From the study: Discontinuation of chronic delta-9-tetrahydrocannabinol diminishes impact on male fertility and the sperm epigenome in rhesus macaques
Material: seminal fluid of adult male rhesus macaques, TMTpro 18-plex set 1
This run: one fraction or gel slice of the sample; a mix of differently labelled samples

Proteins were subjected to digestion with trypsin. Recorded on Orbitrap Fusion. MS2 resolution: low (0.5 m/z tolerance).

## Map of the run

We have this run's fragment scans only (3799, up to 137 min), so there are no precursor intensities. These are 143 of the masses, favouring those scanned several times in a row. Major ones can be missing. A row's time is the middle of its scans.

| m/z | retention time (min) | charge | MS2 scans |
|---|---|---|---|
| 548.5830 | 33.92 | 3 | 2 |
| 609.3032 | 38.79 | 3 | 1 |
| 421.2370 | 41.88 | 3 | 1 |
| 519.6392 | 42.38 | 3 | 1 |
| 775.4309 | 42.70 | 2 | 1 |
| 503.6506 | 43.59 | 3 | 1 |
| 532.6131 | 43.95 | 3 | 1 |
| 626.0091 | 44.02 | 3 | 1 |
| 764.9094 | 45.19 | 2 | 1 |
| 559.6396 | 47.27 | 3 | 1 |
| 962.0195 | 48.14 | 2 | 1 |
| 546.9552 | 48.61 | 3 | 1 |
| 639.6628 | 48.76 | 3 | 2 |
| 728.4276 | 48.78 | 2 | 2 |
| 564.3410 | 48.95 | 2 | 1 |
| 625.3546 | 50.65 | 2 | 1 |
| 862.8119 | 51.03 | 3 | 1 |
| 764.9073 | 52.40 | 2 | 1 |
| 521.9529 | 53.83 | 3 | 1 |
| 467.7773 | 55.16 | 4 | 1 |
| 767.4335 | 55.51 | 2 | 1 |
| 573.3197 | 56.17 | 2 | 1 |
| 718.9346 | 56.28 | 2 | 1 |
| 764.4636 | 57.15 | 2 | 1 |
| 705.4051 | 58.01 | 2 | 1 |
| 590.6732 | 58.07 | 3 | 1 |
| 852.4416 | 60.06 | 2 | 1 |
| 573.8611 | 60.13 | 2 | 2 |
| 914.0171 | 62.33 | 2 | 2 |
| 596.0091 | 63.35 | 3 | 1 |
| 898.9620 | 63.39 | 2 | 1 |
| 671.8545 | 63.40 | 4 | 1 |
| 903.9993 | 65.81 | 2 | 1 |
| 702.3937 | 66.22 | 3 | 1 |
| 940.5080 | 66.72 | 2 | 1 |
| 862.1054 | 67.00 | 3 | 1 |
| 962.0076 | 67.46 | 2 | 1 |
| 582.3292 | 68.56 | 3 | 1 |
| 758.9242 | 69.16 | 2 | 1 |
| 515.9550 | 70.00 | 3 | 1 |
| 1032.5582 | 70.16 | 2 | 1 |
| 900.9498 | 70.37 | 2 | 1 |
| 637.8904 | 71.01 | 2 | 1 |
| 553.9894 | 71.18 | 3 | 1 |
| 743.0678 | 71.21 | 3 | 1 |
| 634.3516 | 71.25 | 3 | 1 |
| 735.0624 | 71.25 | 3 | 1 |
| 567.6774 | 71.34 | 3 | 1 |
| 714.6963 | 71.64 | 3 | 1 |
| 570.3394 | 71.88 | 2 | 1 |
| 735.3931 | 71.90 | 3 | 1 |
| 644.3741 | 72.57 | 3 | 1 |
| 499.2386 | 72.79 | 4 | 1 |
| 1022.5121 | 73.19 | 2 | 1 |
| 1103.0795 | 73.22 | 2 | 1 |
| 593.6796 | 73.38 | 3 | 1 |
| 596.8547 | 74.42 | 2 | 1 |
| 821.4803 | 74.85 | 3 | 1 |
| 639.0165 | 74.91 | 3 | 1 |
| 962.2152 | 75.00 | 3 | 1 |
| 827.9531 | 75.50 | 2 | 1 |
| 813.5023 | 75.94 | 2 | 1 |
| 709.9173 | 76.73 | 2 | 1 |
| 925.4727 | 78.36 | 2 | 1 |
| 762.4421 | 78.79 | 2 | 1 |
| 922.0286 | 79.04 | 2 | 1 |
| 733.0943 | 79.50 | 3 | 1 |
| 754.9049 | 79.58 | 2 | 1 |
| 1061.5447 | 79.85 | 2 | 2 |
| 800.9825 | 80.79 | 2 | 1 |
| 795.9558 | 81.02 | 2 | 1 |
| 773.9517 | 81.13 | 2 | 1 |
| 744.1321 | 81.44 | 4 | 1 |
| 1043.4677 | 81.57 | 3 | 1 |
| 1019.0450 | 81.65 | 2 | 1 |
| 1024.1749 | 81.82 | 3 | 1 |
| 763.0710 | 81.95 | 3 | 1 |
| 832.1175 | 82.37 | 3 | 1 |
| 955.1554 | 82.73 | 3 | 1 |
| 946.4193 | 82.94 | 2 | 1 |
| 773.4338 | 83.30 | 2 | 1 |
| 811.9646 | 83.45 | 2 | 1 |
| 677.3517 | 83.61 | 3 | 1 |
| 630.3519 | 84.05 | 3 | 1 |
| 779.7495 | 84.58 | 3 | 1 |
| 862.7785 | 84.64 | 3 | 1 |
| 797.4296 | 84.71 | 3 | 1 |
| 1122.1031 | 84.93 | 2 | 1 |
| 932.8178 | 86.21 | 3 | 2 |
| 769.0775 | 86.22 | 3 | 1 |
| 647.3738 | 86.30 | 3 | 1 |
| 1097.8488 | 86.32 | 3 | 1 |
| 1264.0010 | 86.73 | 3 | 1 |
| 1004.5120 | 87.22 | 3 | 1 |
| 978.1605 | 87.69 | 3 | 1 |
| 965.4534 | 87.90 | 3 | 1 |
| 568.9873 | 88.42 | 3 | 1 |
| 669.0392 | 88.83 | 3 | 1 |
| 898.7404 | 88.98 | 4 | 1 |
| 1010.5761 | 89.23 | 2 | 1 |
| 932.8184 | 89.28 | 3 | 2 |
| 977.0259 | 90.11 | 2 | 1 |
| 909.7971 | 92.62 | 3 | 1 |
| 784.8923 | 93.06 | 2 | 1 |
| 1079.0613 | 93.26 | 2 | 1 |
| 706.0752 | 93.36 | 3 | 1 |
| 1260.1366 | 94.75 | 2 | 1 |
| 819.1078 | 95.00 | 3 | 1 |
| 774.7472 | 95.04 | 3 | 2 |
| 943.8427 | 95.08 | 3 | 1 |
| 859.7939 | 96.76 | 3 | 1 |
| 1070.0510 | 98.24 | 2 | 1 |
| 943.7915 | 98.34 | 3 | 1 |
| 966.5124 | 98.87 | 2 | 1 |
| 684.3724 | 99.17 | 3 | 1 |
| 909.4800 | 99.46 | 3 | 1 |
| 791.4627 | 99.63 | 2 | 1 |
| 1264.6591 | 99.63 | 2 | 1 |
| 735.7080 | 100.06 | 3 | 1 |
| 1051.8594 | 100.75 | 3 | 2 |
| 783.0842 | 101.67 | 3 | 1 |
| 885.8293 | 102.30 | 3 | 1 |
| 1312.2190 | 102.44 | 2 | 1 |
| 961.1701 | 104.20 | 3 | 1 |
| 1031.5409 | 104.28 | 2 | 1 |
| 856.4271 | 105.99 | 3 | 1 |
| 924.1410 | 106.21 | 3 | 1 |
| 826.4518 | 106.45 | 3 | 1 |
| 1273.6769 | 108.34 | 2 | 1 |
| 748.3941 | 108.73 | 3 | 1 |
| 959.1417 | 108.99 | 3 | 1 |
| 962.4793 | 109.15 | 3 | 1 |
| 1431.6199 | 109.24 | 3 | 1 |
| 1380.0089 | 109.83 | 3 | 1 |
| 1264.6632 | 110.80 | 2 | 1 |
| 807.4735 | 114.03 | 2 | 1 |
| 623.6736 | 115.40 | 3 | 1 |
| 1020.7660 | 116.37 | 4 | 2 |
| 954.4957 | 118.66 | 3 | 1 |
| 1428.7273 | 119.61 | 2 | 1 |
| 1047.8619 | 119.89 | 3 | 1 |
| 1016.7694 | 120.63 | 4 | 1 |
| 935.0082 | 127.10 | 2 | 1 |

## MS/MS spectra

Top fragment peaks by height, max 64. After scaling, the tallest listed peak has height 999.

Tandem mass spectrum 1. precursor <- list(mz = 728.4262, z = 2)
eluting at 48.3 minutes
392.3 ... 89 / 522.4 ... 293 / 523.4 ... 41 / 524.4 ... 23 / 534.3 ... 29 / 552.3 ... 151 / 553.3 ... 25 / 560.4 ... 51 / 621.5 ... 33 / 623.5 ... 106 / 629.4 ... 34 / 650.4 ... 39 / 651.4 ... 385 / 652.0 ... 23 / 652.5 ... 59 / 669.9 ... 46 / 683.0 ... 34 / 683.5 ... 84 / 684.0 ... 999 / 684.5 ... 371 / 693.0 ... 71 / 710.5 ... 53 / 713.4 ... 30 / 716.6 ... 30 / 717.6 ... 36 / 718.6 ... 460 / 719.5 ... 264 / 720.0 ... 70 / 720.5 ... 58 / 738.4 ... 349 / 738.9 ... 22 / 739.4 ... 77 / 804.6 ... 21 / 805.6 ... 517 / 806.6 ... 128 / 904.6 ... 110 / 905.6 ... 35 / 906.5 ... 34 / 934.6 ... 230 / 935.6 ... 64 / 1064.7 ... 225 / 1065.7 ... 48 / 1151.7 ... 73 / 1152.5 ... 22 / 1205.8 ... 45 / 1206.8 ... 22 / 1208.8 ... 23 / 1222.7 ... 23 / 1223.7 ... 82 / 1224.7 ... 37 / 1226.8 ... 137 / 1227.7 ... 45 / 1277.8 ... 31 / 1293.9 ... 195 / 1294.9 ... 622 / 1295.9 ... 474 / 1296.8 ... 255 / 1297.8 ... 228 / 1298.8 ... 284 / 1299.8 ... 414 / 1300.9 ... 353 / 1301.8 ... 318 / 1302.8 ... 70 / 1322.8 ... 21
Peptide: (+304.21)-SC(+57.02)VSPVK(+304.21)A
Match probability: 0.99
Fragment assignments:
| m/z | ion |
|---|---|
| 684.0 | b7^2 |
| 805.6 | y5 |
| 718.6 | y4 |
| 651.4 | b3 |
| 738.4 | b4 |
| 522.4 | y2 |
| 934.6 | b6 |
| 1064.7 | y7 |
| 552.3 | b2 |
| 806.6 | y5 M+1 |
| 904.6 | y6 |
| 623.5 | a3 |
| 392.3 | b1 |
| 935.6 | b6 M+1 |
| 710.5 | a4 |
| 1065.7 | y7 M+1 |
| 523.4 | y2 M+1 |
| 905.6 | y6 M+1 |
| 621.5 | y3 |
| 534.3 | b2-H2O |
| 553.3 | b2 M+1 |

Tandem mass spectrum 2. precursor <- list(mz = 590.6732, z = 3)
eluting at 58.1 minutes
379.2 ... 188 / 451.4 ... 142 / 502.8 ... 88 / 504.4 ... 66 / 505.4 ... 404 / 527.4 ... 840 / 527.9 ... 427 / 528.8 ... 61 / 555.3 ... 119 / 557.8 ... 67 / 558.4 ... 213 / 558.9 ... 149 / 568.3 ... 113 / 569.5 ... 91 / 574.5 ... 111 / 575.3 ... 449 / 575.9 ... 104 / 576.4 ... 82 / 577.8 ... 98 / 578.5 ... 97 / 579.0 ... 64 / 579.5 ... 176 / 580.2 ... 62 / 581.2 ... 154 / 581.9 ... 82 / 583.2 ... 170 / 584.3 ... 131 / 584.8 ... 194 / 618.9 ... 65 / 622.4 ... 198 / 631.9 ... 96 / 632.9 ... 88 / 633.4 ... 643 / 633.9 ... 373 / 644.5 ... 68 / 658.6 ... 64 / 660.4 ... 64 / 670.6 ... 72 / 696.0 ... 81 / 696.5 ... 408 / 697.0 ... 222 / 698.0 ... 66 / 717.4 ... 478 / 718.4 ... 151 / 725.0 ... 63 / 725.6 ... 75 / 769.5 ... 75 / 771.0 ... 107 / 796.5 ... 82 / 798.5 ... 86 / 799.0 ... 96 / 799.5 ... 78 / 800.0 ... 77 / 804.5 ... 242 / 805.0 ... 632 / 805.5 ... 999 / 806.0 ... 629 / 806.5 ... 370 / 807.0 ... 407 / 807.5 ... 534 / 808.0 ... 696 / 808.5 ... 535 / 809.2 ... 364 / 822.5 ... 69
Peptide: (+304.21)-AEPDK(+304.21)IEGFR
Match probability: 0.99
Fragment assignments:
| m/z | ion |
|---|---|
| 527.4 | y6^2 |
| 633.4 | y8^2 |
| 717.4 | b4 |
| 575.3 | b5^2 |
| 696.5 | b7^2 |
| 505.4 | b2 |
| 379.2 | y3 |
| 718.4 | b4 M+1 |
| 631.9 | b6^2 |
| 798.5 | b9^2 |
| 725.0 | b8^2 |

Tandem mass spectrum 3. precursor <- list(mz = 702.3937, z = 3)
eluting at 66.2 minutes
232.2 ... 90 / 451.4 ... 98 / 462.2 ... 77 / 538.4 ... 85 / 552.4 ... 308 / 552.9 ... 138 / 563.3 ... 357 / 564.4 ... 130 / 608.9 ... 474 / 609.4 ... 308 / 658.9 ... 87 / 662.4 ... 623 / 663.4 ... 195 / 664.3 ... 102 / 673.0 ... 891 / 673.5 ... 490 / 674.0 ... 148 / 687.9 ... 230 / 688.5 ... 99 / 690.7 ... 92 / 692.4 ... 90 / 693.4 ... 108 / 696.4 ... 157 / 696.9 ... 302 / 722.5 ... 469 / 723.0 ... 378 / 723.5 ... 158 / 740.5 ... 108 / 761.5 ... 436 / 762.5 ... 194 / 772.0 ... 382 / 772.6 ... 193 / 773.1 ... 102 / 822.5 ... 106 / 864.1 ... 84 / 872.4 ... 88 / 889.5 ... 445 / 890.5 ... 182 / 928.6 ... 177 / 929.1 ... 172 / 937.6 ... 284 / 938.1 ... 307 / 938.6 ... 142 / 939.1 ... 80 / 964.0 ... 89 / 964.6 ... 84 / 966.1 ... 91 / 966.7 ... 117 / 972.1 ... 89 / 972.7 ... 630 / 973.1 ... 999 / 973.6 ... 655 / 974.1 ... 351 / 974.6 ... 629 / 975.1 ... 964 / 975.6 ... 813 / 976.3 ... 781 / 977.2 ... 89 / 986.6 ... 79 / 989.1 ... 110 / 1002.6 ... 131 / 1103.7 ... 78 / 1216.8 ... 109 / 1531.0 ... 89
Peptide: (+304.21)-NRPSSGSLIQVVTTEGR
Match probability: 0.99
Fragment assignments:
| m/z | ion |
|---|---|
| 673.0 | b10^2 |
| 972.7 | b7-H2O |
| 662.4 | y6 |
| 608.9 | b9^2 |
| 722.5 | b11^2 |
| 889.5 | y8 |
| 761.5 | y7 |
| 772.0 | b12^2 |
| 563.3 | y5 |
| 552.4 | b8^2 |
| 937.6 | b15^2 |
| 663.4 | y6 M+1 |
| 762.5 | y7 M+1 |
| 890.5 | y8 M+1 |
| 928.6 | b15-H2O^2 |
| 1002.6 | y9 |
| 564.4 | y5 M+1 |
| 1216.8 | b9 |
| 822.5 | b13^2 |
| 966.1 | b16^2 |
| 232.2 | y2 |
| 1531.0 | y15 |
| 864.1 | b14-H2O^2 |
| 1103.7 | b8 |
| 462.2 | y4 |

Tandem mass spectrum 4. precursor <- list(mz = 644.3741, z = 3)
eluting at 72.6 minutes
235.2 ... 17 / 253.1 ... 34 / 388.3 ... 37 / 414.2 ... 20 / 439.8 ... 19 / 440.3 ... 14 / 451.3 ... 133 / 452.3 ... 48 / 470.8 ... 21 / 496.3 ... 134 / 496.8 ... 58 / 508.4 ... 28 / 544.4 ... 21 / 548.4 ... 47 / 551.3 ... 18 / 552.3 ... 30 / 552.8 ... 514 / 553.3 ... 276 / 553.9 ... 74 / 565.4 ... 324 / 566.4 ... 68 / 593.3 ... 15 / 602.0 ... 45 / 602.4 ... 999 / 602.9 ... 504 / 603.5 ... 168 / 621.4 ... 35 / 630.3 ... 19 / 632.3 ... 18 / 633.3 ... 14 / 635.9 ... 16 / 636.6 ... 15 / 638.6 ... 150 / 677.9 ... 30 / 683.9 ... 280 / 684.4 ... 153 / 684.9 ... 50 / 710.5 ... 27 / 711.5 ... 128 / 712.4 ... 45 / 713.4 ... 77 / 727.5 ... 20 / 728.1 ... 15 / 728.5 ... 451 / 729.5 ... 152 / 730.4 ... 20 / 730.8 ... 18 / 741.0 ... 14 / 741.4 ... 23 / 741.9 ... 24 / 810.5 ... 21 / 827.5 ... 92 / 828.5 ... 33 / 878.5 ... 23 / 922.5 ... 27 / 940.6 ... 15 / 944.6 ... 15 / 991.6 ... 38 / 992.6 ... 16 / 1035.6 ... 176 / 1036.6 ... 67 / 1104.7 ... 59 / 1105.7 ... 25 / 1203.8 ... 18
Peptide: (+304.21)-TTQNELLVYNK(+304.21)
Match probability: 0.99
Fragment assignments:
| m/z | ion |
|---|---|
| 602.4 | b8^2 |
| 552.8 | b7^2 |
| 728.5 | y3 |
| 565.4 | y2 |
| 683.9 | b9^2 |
| 729.5 | y3 M+1 |
| 638.6 | p-H2O^3 |
| 496.3 | b6^2 |
| 451.3 | y1 |
| 711.5 | y3-NH3 |
| 827.5 | y4 |
| 566.4 | y2 M+1 |
| 1104.7 | b7 |
| 452.3 | y1 M+1 |
| 548.4 | y2-NH3 |
| 712.4 | y3-NH3 M+1 |
| 991.6 | b6 |
| 828.5 | y4 M+1 |
| 710.5 | y3-H2O |
| 1105.7 | b7 M+1 |
| 878.5 | b5 |
| 810.5 | y4-NH3 |
| 470.8 | y5^2 |
| 414.2 | y4^2 |
| 1203.8 | b8 |
| 992.6 | b6 M+1 |
| 940.6 | y5 |

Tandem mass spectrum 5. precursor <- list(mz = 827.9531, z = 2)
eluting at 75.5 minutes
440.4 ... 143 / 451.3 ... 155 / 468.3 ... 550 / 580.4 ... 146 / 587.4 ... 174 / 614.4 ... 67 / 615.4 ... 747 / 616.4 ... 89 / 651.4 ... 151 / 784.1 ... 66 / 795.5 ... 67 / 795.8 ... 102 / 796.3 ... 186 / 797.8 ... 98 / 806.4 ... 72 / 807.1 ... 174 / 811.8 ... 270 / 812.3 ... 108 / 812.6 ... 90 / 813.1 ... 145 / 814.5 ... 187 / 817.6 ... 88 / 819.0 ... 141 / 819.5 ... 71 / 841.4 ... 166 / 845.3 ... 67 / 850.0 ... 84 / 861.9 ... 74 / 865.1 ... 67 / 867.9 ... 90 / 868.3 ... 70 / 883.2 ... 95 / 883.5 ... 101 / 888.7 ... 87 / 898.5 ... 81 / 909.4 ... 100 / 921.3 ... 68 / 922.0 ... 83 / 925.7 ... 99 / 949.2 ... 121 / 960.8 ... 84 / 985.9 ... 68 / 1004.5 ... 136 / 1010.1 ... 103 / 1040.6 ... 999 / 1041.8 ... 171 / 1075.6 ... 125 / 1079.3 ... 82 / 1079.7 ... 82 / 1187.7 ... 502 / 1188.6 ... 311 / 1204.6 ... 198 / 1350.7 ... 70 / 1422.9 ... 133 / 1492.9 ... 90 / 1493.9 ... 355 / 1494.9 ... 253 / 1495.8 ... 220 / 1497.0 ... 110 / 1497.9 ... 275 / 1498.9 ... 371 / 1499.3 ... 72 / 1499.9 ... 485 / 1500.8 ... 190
Peptide: (+304.21)-YFPEYAEK(+304.21)
Match probability: 0.99
Fragment assignments:
| m/z | ion |
|---|---|
| 1040.6 | y6 |
| 615.4 | b2 |
| 468.3 | b1 |
| 1187.7 | y7 |
| 1188.6 | y7 M+1 |
| 1204.6 | b7 |
| 814.5 | y4 |
| 587.4 | a2 |
| 1041.8 | y6 M+1 |
| 841.4 | b4 |
| 451.3 | y1 |
| 651.4 | y3 |
| 580.4 | y2 |
| 440.4 | a1 |
| 819.0 | p-H2O^2 |
| 1004.5 | b5 |
| 1075.6 | b6 |
| 616.4 | b2 M+1 |

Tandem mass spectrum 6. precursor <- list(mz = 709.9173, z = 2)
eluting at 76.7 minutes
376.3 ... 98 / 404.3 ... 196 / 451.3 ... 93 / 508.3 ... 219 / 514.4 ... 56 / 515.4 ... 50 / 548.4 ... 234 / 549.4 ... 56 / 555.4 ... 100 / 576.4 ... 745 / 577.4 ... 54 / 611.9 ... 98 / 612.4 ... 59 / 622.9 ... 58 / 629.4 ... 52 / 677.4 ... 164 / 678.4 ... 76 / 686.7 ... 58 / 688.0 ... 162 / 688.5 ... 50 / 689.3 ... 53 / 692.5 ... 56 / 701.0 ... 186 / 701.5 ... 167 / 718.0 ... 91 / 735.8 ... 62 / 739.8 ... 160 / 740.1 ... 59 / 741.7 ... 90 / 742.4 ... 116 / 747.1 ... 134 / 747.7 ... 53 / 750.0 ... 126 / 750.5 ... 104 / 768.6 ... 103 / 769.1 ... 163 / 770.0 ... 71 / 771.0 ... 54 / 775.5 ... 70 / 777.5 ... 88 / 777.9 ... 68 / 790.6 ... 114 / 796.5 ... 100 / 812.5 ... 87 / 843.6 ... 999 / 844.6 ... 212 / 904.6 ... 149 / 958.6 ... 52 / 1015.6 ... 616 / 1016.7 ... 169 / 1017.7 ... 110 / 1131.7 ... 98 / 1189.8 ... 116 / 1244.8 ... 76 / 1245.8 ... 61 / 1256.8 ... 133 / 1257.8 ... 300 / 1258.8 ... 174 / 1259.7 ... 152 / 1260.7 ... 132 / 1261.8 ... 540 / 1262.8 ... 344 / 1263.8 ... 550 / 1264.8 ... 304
Peptide: (+304.21)-VGDTLNLNLR
Match probability: 0.99
Fragment assignments:
| m/z | ion |
|---|---|
| 843.6 | y7 |
| 576.4 | b3 |
| 1015.6 | y9 |
| 548.4 | a3 |
| 508.3 | y9^2 |
| 844.6 | y7 M+1 |
| 404.3 | b1 |
| 701.0 | p-H2O^2 |
| 1016.7 | y9 M+1 |
| 677.4 | b4 |
| 904.6 | b6 |
| 742.4 | y6 |
| 790.6 | b5 |
| 1131.7 | b8 |
| 376.3 | a1 |
| 678.4 | b4 M+1 |
| 1244.8 | b9 |
| 1245.8 | b9 M+1 |
| 612.4 | y5-NH3 |
| 577.4 | b3 M+1 |
| 958.6 | y8 |
| 629.4 | y5 |
| 515.4 | y4 |

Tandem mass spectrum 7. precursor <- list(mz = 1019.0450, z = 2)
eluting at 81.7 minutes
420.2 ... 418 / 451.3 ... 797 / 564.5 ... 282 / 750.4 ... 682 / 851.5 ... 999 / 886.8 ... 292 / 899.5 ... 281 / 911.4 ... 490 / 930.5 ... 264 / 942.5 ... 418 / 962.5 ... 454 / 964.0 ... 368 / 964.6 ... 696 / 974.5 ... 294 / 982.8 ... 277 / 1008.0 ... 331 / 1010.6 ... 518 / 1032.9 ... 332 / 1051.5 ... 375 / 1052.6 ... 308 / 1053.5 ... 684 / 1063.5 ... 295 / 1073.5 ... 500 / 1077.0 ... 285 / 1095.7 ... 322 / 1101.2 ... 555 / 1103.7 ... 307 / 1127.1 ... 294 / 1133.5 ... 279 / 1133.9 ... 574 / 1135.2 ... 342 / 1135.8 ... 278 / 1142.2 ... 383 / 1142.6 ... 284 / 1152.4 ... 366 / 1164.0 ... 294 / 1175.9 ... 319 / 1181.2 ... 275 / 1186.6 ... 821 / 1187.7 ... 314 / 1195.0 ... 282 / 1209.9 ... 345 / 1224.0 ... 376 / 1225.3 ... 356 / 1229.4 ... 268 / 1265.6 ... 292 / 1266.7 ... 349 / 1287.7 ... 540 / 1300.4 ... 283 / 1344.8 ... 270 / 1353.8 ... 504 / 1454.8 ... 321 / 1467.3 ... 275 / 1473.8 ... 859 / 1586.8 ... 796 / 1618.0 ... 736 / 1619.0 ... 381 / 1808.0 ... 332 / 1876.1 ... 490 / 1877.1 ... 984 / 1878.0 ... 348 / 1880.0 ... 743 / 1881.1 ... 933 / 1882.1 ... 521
Peptide: (+304.21)-DYTSGNMLTGELK(+304.21)
Match probability: 0.99
Fragment assignments:
| m/z | ion |
|---|---|
| 851.5 | y5 |
| 1473.8 | b11 |
| 1186.6 | b8 |
| 451.3 | y1 |
| 1586.8 | b12 |
| 1618.0 | y12 |
| 964.6 | y6 |
| 750.4 | y4 |
| 1287.7 | b9 |
| 1353.8 | y10 |
| 1073.5 | b7 |
| 420.2 | b1 |
| 942.5 | b6 |
| 1619.0 | y12 M+1 |
| 1266.7 | y9 |
| 1209.9 | y8 |
| 1095.7 | y7 |
| 1454.8 | y11 |
| 1187.7 | b8 M+1 |
| 564.5 | y2 |
| 1344.8 | b10 |

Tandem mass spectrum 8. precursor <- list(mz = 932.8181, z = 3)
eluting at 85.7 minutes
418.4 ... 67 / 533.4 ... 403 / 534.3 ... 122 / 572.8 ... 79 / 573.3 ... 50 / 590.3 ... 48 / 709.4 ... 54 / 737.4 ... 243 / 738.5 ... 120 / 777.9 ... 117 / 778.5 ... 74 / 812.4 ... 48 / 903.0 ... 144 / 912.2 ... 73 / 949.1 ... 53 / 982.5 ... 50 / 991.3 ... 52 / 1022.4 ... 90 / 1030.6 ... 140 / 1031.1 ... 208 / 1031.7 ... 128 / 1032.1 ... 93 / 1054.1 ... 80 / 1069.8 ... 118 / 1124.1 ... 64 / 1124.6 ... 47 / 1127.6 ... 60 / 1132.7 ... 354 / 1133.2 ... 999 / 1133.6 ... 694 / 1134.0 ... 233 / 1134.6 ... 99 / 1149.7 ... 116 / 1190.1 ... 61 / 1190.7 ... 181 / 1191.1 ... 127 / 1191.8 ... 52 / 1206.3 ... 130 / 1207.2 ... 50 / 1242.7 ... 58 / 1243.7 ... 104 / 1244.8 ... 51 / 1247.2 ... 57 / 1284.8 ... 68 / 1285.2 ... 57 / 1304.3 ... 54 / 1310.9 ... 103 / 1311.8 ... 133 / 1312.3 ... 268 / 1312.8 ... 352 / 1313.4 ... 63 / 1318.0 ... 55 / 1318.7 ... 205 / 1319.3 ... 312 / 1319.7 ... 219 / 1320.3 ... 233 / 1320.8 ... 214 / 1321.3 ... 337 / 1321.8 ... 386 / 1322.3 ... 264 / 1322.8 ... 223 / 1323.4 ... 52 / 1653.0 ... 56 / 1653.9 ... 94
Peptide: (+304.21)-LDGFPPGRPSPENLNQIC(+57.02)LPDR
Match probability: 0.90
Fragment assignments:
| m/z | ion |
|---|---|
| 533.4 | b2 |
| 1132.7 | y20^2 |
| 737.4 | b4 |
| 1030.6 | y18^2 |
| 1311.8 | b21^2 or b10-NH3 |
| 534.3 | b2 M+1 |
| 738.5 | b4 M+1 |
| 777.9 | b12^2 |
| 1310.9 | b10-H2O |
| 572.8 | b8^2 |
| 418.4 | b1 |
| 1190.1 | y21^2 |
| 1127.6 | b8-NH3 |
| 1242.7 | y10 |
| 1653.0 | y14 |
| 709.4 | a4 |
| 590.3 | b3 |

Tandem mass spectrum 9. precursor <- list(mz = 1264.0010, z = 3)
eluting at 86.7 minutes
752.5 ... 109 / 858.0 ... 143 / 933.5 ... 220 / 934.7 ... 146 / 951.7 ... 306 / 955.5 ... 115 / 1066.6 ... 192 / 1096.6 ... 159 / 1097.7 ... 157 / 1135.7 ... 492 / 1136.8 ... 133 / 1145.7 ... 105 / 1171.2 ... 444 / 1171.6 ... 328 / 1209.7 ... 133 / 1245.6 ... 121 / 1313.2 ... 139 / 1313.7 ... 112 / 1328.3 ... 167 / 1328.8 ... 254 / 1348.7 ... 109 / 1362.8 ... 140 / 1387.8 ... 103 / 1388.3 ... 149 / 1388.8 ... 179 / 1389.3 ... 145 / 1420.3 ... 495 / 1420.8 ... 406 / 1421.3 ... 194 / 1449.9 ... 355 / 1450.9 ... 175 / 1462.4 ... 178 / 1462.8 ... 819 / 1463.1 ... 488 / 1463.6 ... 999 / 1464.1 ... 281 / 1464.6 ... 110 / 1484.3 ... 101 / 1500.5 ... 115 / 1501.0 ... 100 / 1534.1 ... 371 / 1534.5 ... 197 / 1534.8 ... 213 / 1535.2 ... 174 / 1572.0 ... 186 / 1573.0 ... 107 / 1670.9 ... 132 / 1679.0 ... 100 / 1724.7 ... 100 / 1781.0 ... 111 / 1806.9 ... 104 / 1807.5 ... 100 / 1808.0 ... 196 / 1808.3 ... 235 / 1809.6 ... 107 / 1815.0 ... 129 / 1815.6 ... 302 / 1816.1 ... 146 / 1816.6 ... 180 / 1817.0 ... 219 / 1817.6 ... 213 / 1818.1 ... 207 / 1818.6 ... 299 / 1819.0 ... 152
Peptide: (+304.21)-WERPFDVEATK(+304.21)EEDFHVDQATTVK(+304.21)
Match probability: 0.90
Fragment assignments:
| m/z | ion |
|---|---|
| 1420.3 | b18^2 |
| 1135.7 | b6 |
| 1171.2 | b14^2 |
| 1449.9 | y10 |
| 951.7 | y6 |
| 1066.6 | y7 |
| 1450.9 | y10 M+1 |
| 1328.3 | y18^2 |
| 1362.8 | b17^2 |
| 1313.2 | b16^2 |
| 1136.8 | b6 M+1 |
| 752.5 | y4 |
| 1484.3 | b19^2 |

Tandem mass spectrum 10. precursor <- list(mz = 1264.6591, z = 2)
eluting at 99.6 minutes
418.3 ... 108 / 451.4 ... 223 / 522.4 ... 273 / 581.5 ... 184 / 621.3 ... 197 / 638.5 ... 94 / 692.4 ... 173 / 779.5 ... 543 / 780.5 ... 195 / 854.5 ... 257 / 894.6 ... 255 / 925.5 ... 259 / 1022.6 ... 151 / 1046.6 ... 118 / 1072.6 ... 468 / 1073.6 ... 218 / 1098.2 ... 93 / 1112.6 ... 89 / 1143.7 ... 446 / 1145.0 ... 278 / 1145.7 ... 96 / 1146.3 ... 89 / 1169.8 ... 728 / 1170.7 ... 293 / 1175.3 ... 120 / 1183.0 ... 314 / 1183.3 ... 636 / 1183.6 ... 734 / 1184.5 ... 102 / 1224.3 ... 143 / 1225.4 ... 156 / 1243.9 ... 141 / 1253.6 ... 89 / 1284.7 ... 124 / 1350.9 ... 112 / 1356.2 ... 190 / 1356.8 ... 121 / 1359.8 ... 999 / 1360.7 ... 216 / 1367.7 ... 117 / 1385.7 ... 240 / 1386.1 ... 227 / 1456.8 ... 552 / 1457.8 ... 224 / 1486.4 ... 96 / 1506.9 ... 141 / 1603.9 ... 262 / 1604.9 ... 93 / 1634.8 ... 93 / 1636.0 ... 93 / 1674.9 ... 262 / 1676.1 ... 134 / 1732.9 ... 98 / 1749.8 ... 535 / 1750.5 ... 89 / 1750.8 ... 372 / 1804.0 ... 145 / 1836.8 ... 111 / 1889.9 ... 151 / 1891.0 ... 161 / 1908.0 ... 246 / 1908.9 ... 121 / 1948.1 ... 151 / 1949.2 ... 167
Peptide: (+304.21)-LYGSEAFATDFQDSAVAK(+304.21)
Match probability: 0.99
Fragment assignments:
| m/z | ion |
|---|---|
| 1359.8 | b10 |
| 1169.8 | y8 |
| 1456.8 | y11 |
| 779.5 | y5 |
| 1749.8 | b13 |
| 1072.6 | b7 |
| 1143.7 | b8 |
| 1170.7 | y8 M+1 |
| 522.4 | y2 |
| 1603.9 | y12 |
| 1674.9 | y13 |
| 925.5 | b6 |
| 854.5 | b5 |
| 894.6 | y6 |
| 1908.0 | b15 |
| 1385.7 | y10 |
| 1457.8 | y11 M+1 |
| 451.4 | y1 |
| 1073.6 | b7 M+1 |
| 1360.7 | b10 M+1 |
| 621.3 | y3 |
| 780.5 | y5 M+1 |
| 581.5 | b2 |
| 692.4 | y4 |
| 1949.2 | y16 M+1 |
| 1891.0 | y15 |
| 1948.1 | y16 |
| 1022.6 | y7 |
| 1889.9 | b15-H2O |
| 1804.0 | y14 |
| 1506.9 | b11 |
| 1676.1 | y13 M+1 |
| 1284.7 | y9 |
| 1908.9 | b15 M+1 |
| 1836.8 | b14 |
| 418.3 | b1 |
| 1732.9 | b13-NH3 |
| 638.5 | b3 |
| 1634.8 | b12 |
| 1604.9 | y12 M+1 |

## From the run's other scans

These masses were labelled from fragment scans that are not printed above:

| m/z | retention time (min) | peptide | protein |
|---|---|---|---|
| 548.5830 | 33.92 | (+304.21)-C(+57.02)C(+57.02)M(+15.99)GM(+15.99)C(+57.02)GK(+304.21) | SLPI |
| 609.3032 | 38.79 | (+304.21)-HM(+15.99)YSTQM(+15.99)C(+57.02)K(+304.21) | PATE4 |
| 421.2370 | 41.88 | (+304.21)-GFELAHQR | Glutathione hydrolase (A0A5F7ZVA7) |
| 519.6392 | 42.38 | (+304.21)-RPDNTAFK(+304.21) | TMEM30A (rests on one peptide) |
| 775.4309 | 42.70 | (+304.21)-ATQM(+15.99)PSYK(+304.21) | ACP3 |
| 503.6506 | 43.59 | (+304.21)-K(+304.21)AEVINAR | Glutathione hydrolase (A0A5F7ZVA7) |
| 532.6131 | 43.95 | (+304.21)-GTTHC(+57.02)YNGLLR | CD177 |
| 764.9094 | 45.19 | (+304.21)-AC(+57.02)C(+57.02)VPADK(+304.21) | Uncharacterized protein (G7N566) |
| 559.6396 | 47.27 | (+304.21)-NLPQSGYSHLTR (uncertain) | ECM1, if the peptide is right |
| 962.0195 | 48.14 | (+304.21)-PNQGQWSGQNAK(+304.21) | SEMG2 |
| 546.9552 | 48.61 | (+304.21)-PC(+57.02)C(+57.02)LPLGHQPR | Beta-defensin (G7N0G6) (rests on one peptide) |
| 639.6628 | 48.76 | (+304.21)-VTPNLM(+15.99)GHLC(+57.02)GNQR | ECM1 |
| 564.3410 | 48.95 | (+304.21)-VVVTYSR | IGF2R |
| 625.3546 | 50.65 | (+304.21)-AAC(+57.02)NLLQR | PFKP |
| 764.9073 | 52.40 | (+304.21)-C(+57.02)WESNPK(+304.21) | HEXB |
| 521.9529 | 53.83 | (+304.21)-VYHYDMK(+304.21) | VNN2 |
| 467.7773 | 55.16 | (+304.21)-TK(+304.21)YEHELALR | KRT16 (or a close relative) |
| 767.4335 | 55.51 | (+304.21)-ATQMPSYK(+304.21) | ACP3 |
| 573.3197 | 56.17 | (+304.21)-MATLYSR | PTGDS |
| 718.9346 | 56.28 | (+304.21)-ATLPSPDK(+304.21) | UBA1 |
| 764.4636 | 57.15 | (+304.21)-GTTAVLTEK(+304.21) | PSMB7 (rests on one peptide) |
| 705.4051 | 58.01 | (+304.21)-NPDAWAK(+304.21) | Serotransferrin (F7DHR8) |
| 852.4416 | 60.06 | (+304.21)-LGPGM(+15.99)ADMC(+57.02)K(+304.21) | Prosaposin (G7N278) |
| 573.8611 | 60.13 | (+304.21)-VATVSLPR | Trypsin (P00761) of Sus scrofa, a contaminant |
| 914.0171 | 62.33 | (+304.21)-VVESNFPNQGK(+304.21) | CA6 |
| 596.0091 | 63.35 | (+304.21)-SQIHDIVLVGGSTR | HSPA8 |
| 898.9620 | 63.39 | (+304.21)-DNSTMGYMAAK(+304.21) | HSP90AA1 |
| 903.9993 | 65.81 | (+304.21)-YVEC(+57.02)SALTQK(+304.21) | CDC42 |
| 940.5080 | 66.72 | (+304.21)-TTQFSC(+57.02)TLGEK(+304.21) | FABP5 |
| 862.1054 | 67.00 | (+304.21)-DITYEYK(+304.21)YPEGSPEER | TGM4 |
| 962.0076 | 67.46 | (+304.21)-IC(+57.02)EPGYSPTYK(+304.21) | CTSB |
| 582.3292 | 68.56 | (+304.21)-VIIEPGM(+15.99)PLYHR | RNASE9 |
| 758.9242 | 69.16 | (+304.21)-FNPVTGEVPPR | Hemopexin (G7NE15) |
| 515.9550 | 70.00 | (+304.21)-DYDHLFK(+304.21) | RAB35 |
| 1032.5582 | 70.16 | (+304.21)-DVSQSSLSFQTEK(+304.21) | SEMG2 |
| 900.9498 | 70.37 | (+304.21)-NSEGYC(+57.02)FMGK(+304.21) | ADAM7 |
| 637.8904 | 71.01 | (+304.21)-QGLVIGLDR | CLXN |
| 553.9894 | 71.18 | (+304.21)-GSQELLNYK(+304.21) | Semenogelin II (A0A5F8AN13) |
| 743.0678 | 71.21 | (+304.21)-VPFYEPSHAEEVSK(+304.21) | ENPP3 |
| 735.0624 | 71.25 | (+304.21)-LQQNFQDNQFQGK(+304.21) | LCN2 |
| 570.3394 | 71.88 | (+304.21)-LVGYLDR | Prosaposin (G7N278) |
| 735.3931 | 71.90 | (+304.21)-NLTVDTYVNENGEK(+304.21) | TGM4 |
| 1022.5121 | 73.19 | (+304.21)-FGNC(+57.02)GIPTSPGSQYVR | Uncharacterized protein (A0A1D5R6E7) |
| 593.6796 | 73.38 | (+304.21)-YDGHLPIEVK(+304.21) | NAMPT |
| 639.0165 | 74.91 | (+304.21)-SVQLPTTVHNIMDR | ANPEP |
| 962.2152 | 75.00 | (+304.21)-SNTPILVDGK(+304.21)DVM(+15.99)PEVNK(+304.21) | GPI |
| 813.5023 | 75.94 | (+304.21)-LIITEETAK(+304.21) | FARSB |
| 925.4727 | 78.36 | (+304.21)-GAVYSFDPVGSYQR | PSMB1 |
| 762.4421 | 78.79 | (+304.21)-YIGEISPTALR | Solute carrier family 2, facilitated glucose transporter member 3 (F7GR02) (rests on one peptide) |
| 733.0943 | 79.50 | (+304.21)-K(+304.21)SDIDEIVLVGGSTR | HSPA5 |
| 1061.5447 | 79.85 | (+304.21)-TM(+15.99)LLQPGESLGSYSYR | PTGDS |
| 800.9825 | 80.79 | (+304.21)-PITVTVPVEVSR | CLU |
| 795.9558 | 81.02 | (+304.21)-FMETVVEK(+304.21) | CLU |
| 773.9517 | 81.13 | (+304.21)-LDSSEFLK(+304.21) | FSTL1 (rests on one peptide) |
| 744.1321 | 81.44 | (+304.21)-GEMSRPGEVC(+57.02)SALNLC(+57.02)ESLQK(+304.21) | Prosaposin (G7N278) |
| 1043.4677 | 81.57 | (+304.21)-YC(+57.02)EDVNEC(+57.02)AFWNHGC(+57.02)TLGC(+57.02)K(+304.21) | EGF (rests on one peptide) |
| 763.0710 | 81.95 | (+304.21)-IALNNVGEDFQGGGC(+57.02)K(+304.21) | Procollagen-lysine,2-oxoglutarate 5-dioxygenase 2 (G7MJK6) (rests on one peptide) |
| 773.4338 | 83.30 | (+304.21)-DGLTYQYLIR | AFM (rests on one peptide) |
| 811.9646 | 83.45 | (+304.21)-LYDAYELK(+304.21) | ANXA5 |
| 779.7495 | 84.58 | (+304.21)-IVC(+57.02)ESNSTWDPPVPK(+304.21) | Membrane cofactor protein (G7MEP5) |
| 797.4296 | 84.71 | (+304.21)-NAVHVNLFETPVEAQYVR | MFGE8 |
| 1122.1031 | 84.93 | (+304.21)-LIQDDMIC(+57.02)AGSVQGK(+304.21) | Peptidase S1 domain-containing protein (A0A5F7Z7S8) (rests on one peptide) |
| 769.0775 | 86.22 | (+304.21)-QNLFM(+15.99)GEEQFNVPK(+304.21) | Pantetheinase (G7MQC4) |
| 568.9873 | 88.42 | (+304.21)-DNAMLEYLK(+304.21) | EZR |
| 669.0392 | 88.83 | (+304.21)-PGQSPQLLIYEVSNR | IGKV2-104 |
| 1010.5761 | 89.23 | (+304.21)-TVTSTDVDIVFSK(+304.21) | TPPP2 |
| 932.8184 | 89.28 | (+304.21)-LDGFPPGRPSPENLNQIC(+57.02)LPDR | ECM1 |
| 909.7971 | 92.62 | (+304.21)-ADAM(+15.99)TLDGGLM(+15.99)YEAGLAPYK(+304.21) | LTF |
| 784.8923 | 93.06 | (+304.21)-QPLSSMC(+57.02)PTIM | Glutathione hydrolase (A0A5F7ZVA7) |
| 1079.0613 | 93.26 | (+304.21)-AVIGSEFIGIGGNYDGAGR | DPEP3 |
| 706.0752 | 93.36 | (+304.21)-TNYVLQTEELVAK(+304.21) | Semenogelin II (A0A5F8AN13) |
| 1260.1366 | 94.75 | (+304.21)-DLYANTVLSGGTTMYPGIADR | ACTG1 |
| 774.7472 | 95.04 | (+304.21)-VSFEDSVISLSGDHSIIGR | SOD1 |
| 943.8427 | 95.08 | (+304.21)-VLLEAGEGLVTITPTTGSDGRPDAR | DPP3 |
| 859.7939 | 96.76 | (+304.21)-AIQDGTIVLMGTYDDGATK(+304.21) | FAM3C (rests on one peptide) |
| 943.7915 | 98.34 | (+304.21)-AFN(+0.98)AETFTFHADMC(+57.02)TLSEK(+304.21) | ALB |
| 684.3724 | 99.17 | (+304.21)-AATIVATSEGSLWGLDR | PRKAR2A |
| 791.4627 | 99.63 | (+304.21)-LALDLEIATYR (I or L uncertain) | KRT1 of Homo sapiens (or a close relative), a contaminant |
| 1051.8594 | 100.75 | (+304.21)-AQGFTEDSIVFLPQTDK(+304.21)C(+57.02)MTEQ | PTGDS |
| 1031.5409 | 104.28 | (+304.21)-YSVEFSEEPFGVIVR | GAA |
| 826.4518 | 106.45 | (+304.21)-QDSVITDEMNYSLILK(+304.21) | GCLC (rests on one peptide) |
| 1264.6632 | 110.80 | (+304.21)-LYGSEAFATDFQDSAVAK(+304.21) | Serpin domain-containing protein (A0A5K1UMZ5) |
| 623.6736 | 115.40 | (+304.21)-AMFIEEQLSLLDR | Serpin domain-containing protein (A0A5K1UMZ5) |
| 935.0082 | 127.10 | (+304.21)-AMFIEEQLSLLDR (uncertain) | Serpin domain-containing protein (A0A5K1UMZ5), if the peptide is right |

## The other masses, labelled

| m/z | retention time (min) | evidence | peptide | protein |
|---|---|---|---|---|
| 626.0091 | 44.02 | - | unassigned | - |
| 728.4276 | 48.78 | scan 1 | (+304.21)-SC(+57.02)VSPVK(+304.21)A | SLPI |
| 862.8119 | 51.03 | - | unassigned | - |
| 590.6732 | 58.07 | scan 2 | (+304.21)-AEPDK(+304.21)IEGFR | PGK2 |
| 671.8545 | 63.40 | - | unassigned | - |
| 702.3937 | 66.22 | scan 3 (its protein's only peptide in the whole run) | (+304.21)-NRPSSGSLIQVVTTEGR | QDPR (rests on one peptide) |
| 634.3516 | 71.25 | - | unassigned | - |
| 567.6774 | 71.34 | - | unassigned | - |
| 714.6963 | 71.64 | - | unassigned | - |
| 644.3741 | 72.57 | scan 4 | (+304.21)-TTQNELLVYNK(+304.21) | SEMG2 |
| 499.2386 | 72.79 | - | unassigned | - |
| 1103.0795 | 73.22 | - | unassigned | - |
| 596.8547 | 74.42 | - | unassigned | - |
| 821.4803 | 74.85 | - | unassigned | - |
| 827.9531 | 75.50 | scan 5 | (+304.21)-YFPEYAEK(+304.21) | NIT2 |
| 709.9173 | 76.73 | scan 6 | (+304.21)-VGDTLNLNLR | Uncharacterized protein (A0A1D5Q2R8) |
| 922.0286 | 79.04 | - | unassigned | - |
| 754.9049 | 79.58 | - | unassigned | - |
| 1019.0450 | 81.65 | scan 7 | (+304.21)-DYTSGNMLTGELK(+304.21) | WARS1 |
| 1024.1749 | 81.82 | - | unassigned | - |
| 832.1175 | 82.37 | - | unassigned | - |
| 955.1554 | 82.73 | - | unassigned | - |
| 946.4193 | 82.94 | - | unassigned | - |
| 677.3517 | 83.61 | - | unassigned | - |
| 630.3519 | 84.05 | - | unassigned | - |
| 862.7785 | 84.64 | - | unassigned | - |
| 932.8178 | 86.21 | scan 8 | (+304.21)-LDGFPPGRPSPENLNQIC(+57.02)LPDR | ECM1 |
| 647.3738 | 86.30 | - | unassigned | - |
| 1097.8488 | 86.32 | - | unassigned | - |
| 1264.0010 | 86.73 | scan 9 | (+304.21)-WERPFDVEATK(+304.21)EEDFHVDQATTVK(+304.21) | SERPINA1 |
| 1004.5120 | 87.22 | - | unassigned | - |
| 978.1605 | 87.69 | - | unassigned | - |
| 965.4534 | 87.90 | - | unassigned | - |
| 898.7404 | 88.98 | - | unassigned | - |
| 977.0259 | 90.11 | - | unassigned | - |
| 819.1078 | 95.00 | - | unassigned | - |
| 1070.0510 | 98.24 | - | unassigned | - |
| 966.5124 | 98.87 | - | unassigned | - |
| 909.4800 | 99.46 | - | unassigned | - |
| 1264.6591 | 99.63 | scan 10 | (+304.21)-LYGSEAFATDFQDSAVAK(+304.21) | Serpin domain-containing protein (A0A5K1UMZ5) |
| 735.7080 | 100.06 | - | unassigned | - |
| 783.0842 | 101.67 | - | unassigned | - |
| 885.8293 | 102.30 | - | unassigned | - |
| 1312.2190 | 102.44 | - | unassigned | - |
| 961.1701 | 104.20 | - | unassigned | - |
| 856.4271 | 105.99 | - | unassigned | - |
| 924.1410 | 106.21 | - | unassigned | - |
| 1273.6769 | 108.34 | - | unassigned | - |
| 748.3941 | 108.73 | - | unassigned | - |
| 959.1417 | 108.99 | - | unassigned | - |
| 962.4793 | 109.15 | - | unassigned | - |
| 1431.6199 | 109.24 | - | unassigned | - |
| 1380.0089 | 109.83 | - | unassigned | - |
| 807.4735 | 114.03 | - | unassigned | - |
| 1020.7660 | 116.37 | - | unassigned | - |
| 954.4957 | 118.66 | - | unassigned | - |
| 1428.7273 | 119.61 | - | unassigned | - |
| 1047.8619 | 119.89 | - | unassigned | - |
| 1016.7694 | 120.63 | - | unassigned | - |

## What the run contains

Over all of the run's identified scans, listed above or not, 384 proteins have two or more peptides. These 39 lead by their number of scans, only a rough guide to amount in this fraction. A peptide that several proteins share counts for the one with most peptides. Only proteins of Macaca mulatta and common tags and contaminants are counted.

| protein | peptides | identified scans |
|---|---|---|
| Protein-glutamine gamma-glutamyltransferase 4 (TGM4, A0A5F8AHV0) | 46 | 137 |
| Albumin (ALB, Q28522) | 49 | 121 |
| Semenogelin II (A0A5F8AN13) | 56 | 116 |
| Prostaglandin-H2 D-isomerase (PTGDS, F7EEW0) | 17 | 70 |
| Serpin domain-containing protein (EGK_18506, A0A5K1UMZ5) | 11 | 55 |
| Extracellular matrix protein 1 (ECM1, A0A5K1UPK1) | 21 | 48 |
| Serpin family A member 5 (SERPINA5, A0A5F8AF89) | 19 | 45 |
| Lactotransferrin (LTF, F7BYZ5) | 24 | 43 |
| Semenogelin-2 (SEMG2, Q95196) | 30 | 34 |
| WAP four-disulfide core domain protein 5 (SLPI, A0A5F7ZQ54) | 10 | 31 |
| Glutathione hydrolase (LOC700936, A0A5F7ZVA7) | 11 | 25 |
| Prostate-specific antigen (KLK3, P33619) | 7 | 25 |
| Alpha-1-antitrypsin (SERPINA1, F6U0C8) | 13 | 22 |
| Complement C3 (C3, H9EXI6) | 18 | 21 |
| Lipocalin 2 (LCN2, H9H4D4) | 11 | 20 |
| Phosphoglycerate kinase (PGK2, F7H0D2) | 12 | 18 |
| Serotransferrin (TF, F7DHR8) | 15 | 17 |
| acid phosphatase (ACP3, F7FVP6) | 8 | 17 |
| Serine peptidase inhibitor, Kunitz type 4 (SPINT4, F7E004) | 2 | 17 |
| Phosphoglycerate mutase (PGAM2, G7MLE5) | 8 | 16 |
| NPC intracellular cholesterol transporter 2 (EGK_18376, G7MYT1) | 8 | 16 |
| Ribonuclease T2 (RNASET2, F7ASF6) | 4 | 16 |
| Clusterin (CLU, A0A5F7ZJ02) | 9 | 15 |
| Glyceraldehyde-3-phosphate dehydrogenase (GAPDH, I2CWU4) | 6 | 15 |
| Lysozyme C (LYZ, P30201) | 9 | 14 |
| Ig-like domain-containing protein (F7HL06) | 8 | 14 |
| Cystatin-C (CST3, O19092) | 10 | 13 |
| Carboxylic ester hydrolase (CES5A, F7AIM4) | 8 | 13 |
| Hemopexin (EGK_06541, G7NE15) | 8 | 13 |
| Cation-independent mannose-6-phosphate receptor (IGF2R, F6RDI1) | 11 | 12 |
| Keratin, type II cytoskeletal 1 (KRT1, P04264, Homo sapiens), a common contaminant | 10 | 12 |
| Aminopeptidase (ANPEP, F6VKN1) | 10 | 12 |
| Prosaposin (EGK_19750, G7N278) | 10 | 12 |
| Actin, cytoplasmic 1 (ACTG1, F6TII3) | 6 | 12 |
| Serine peptidase inhibitor, Kazal type 2 (SPINK2, A0A5F8AE39) | 2 | 12 |
| Uncharacterized protein (LOC721200, A0A1D5Q2R8) | 11 | 11 |
| Thrombospondin-1 (THBS1, F6WIY2) | 10 | 11 |
| Heat shock protein 90 alpha family class A member 1 (HSP90AA1, A0A5F8ARZ4) | 10 | 11 |
| Cystatin E/M (CST6, A0A5F8AIP9) | 6 | 11 |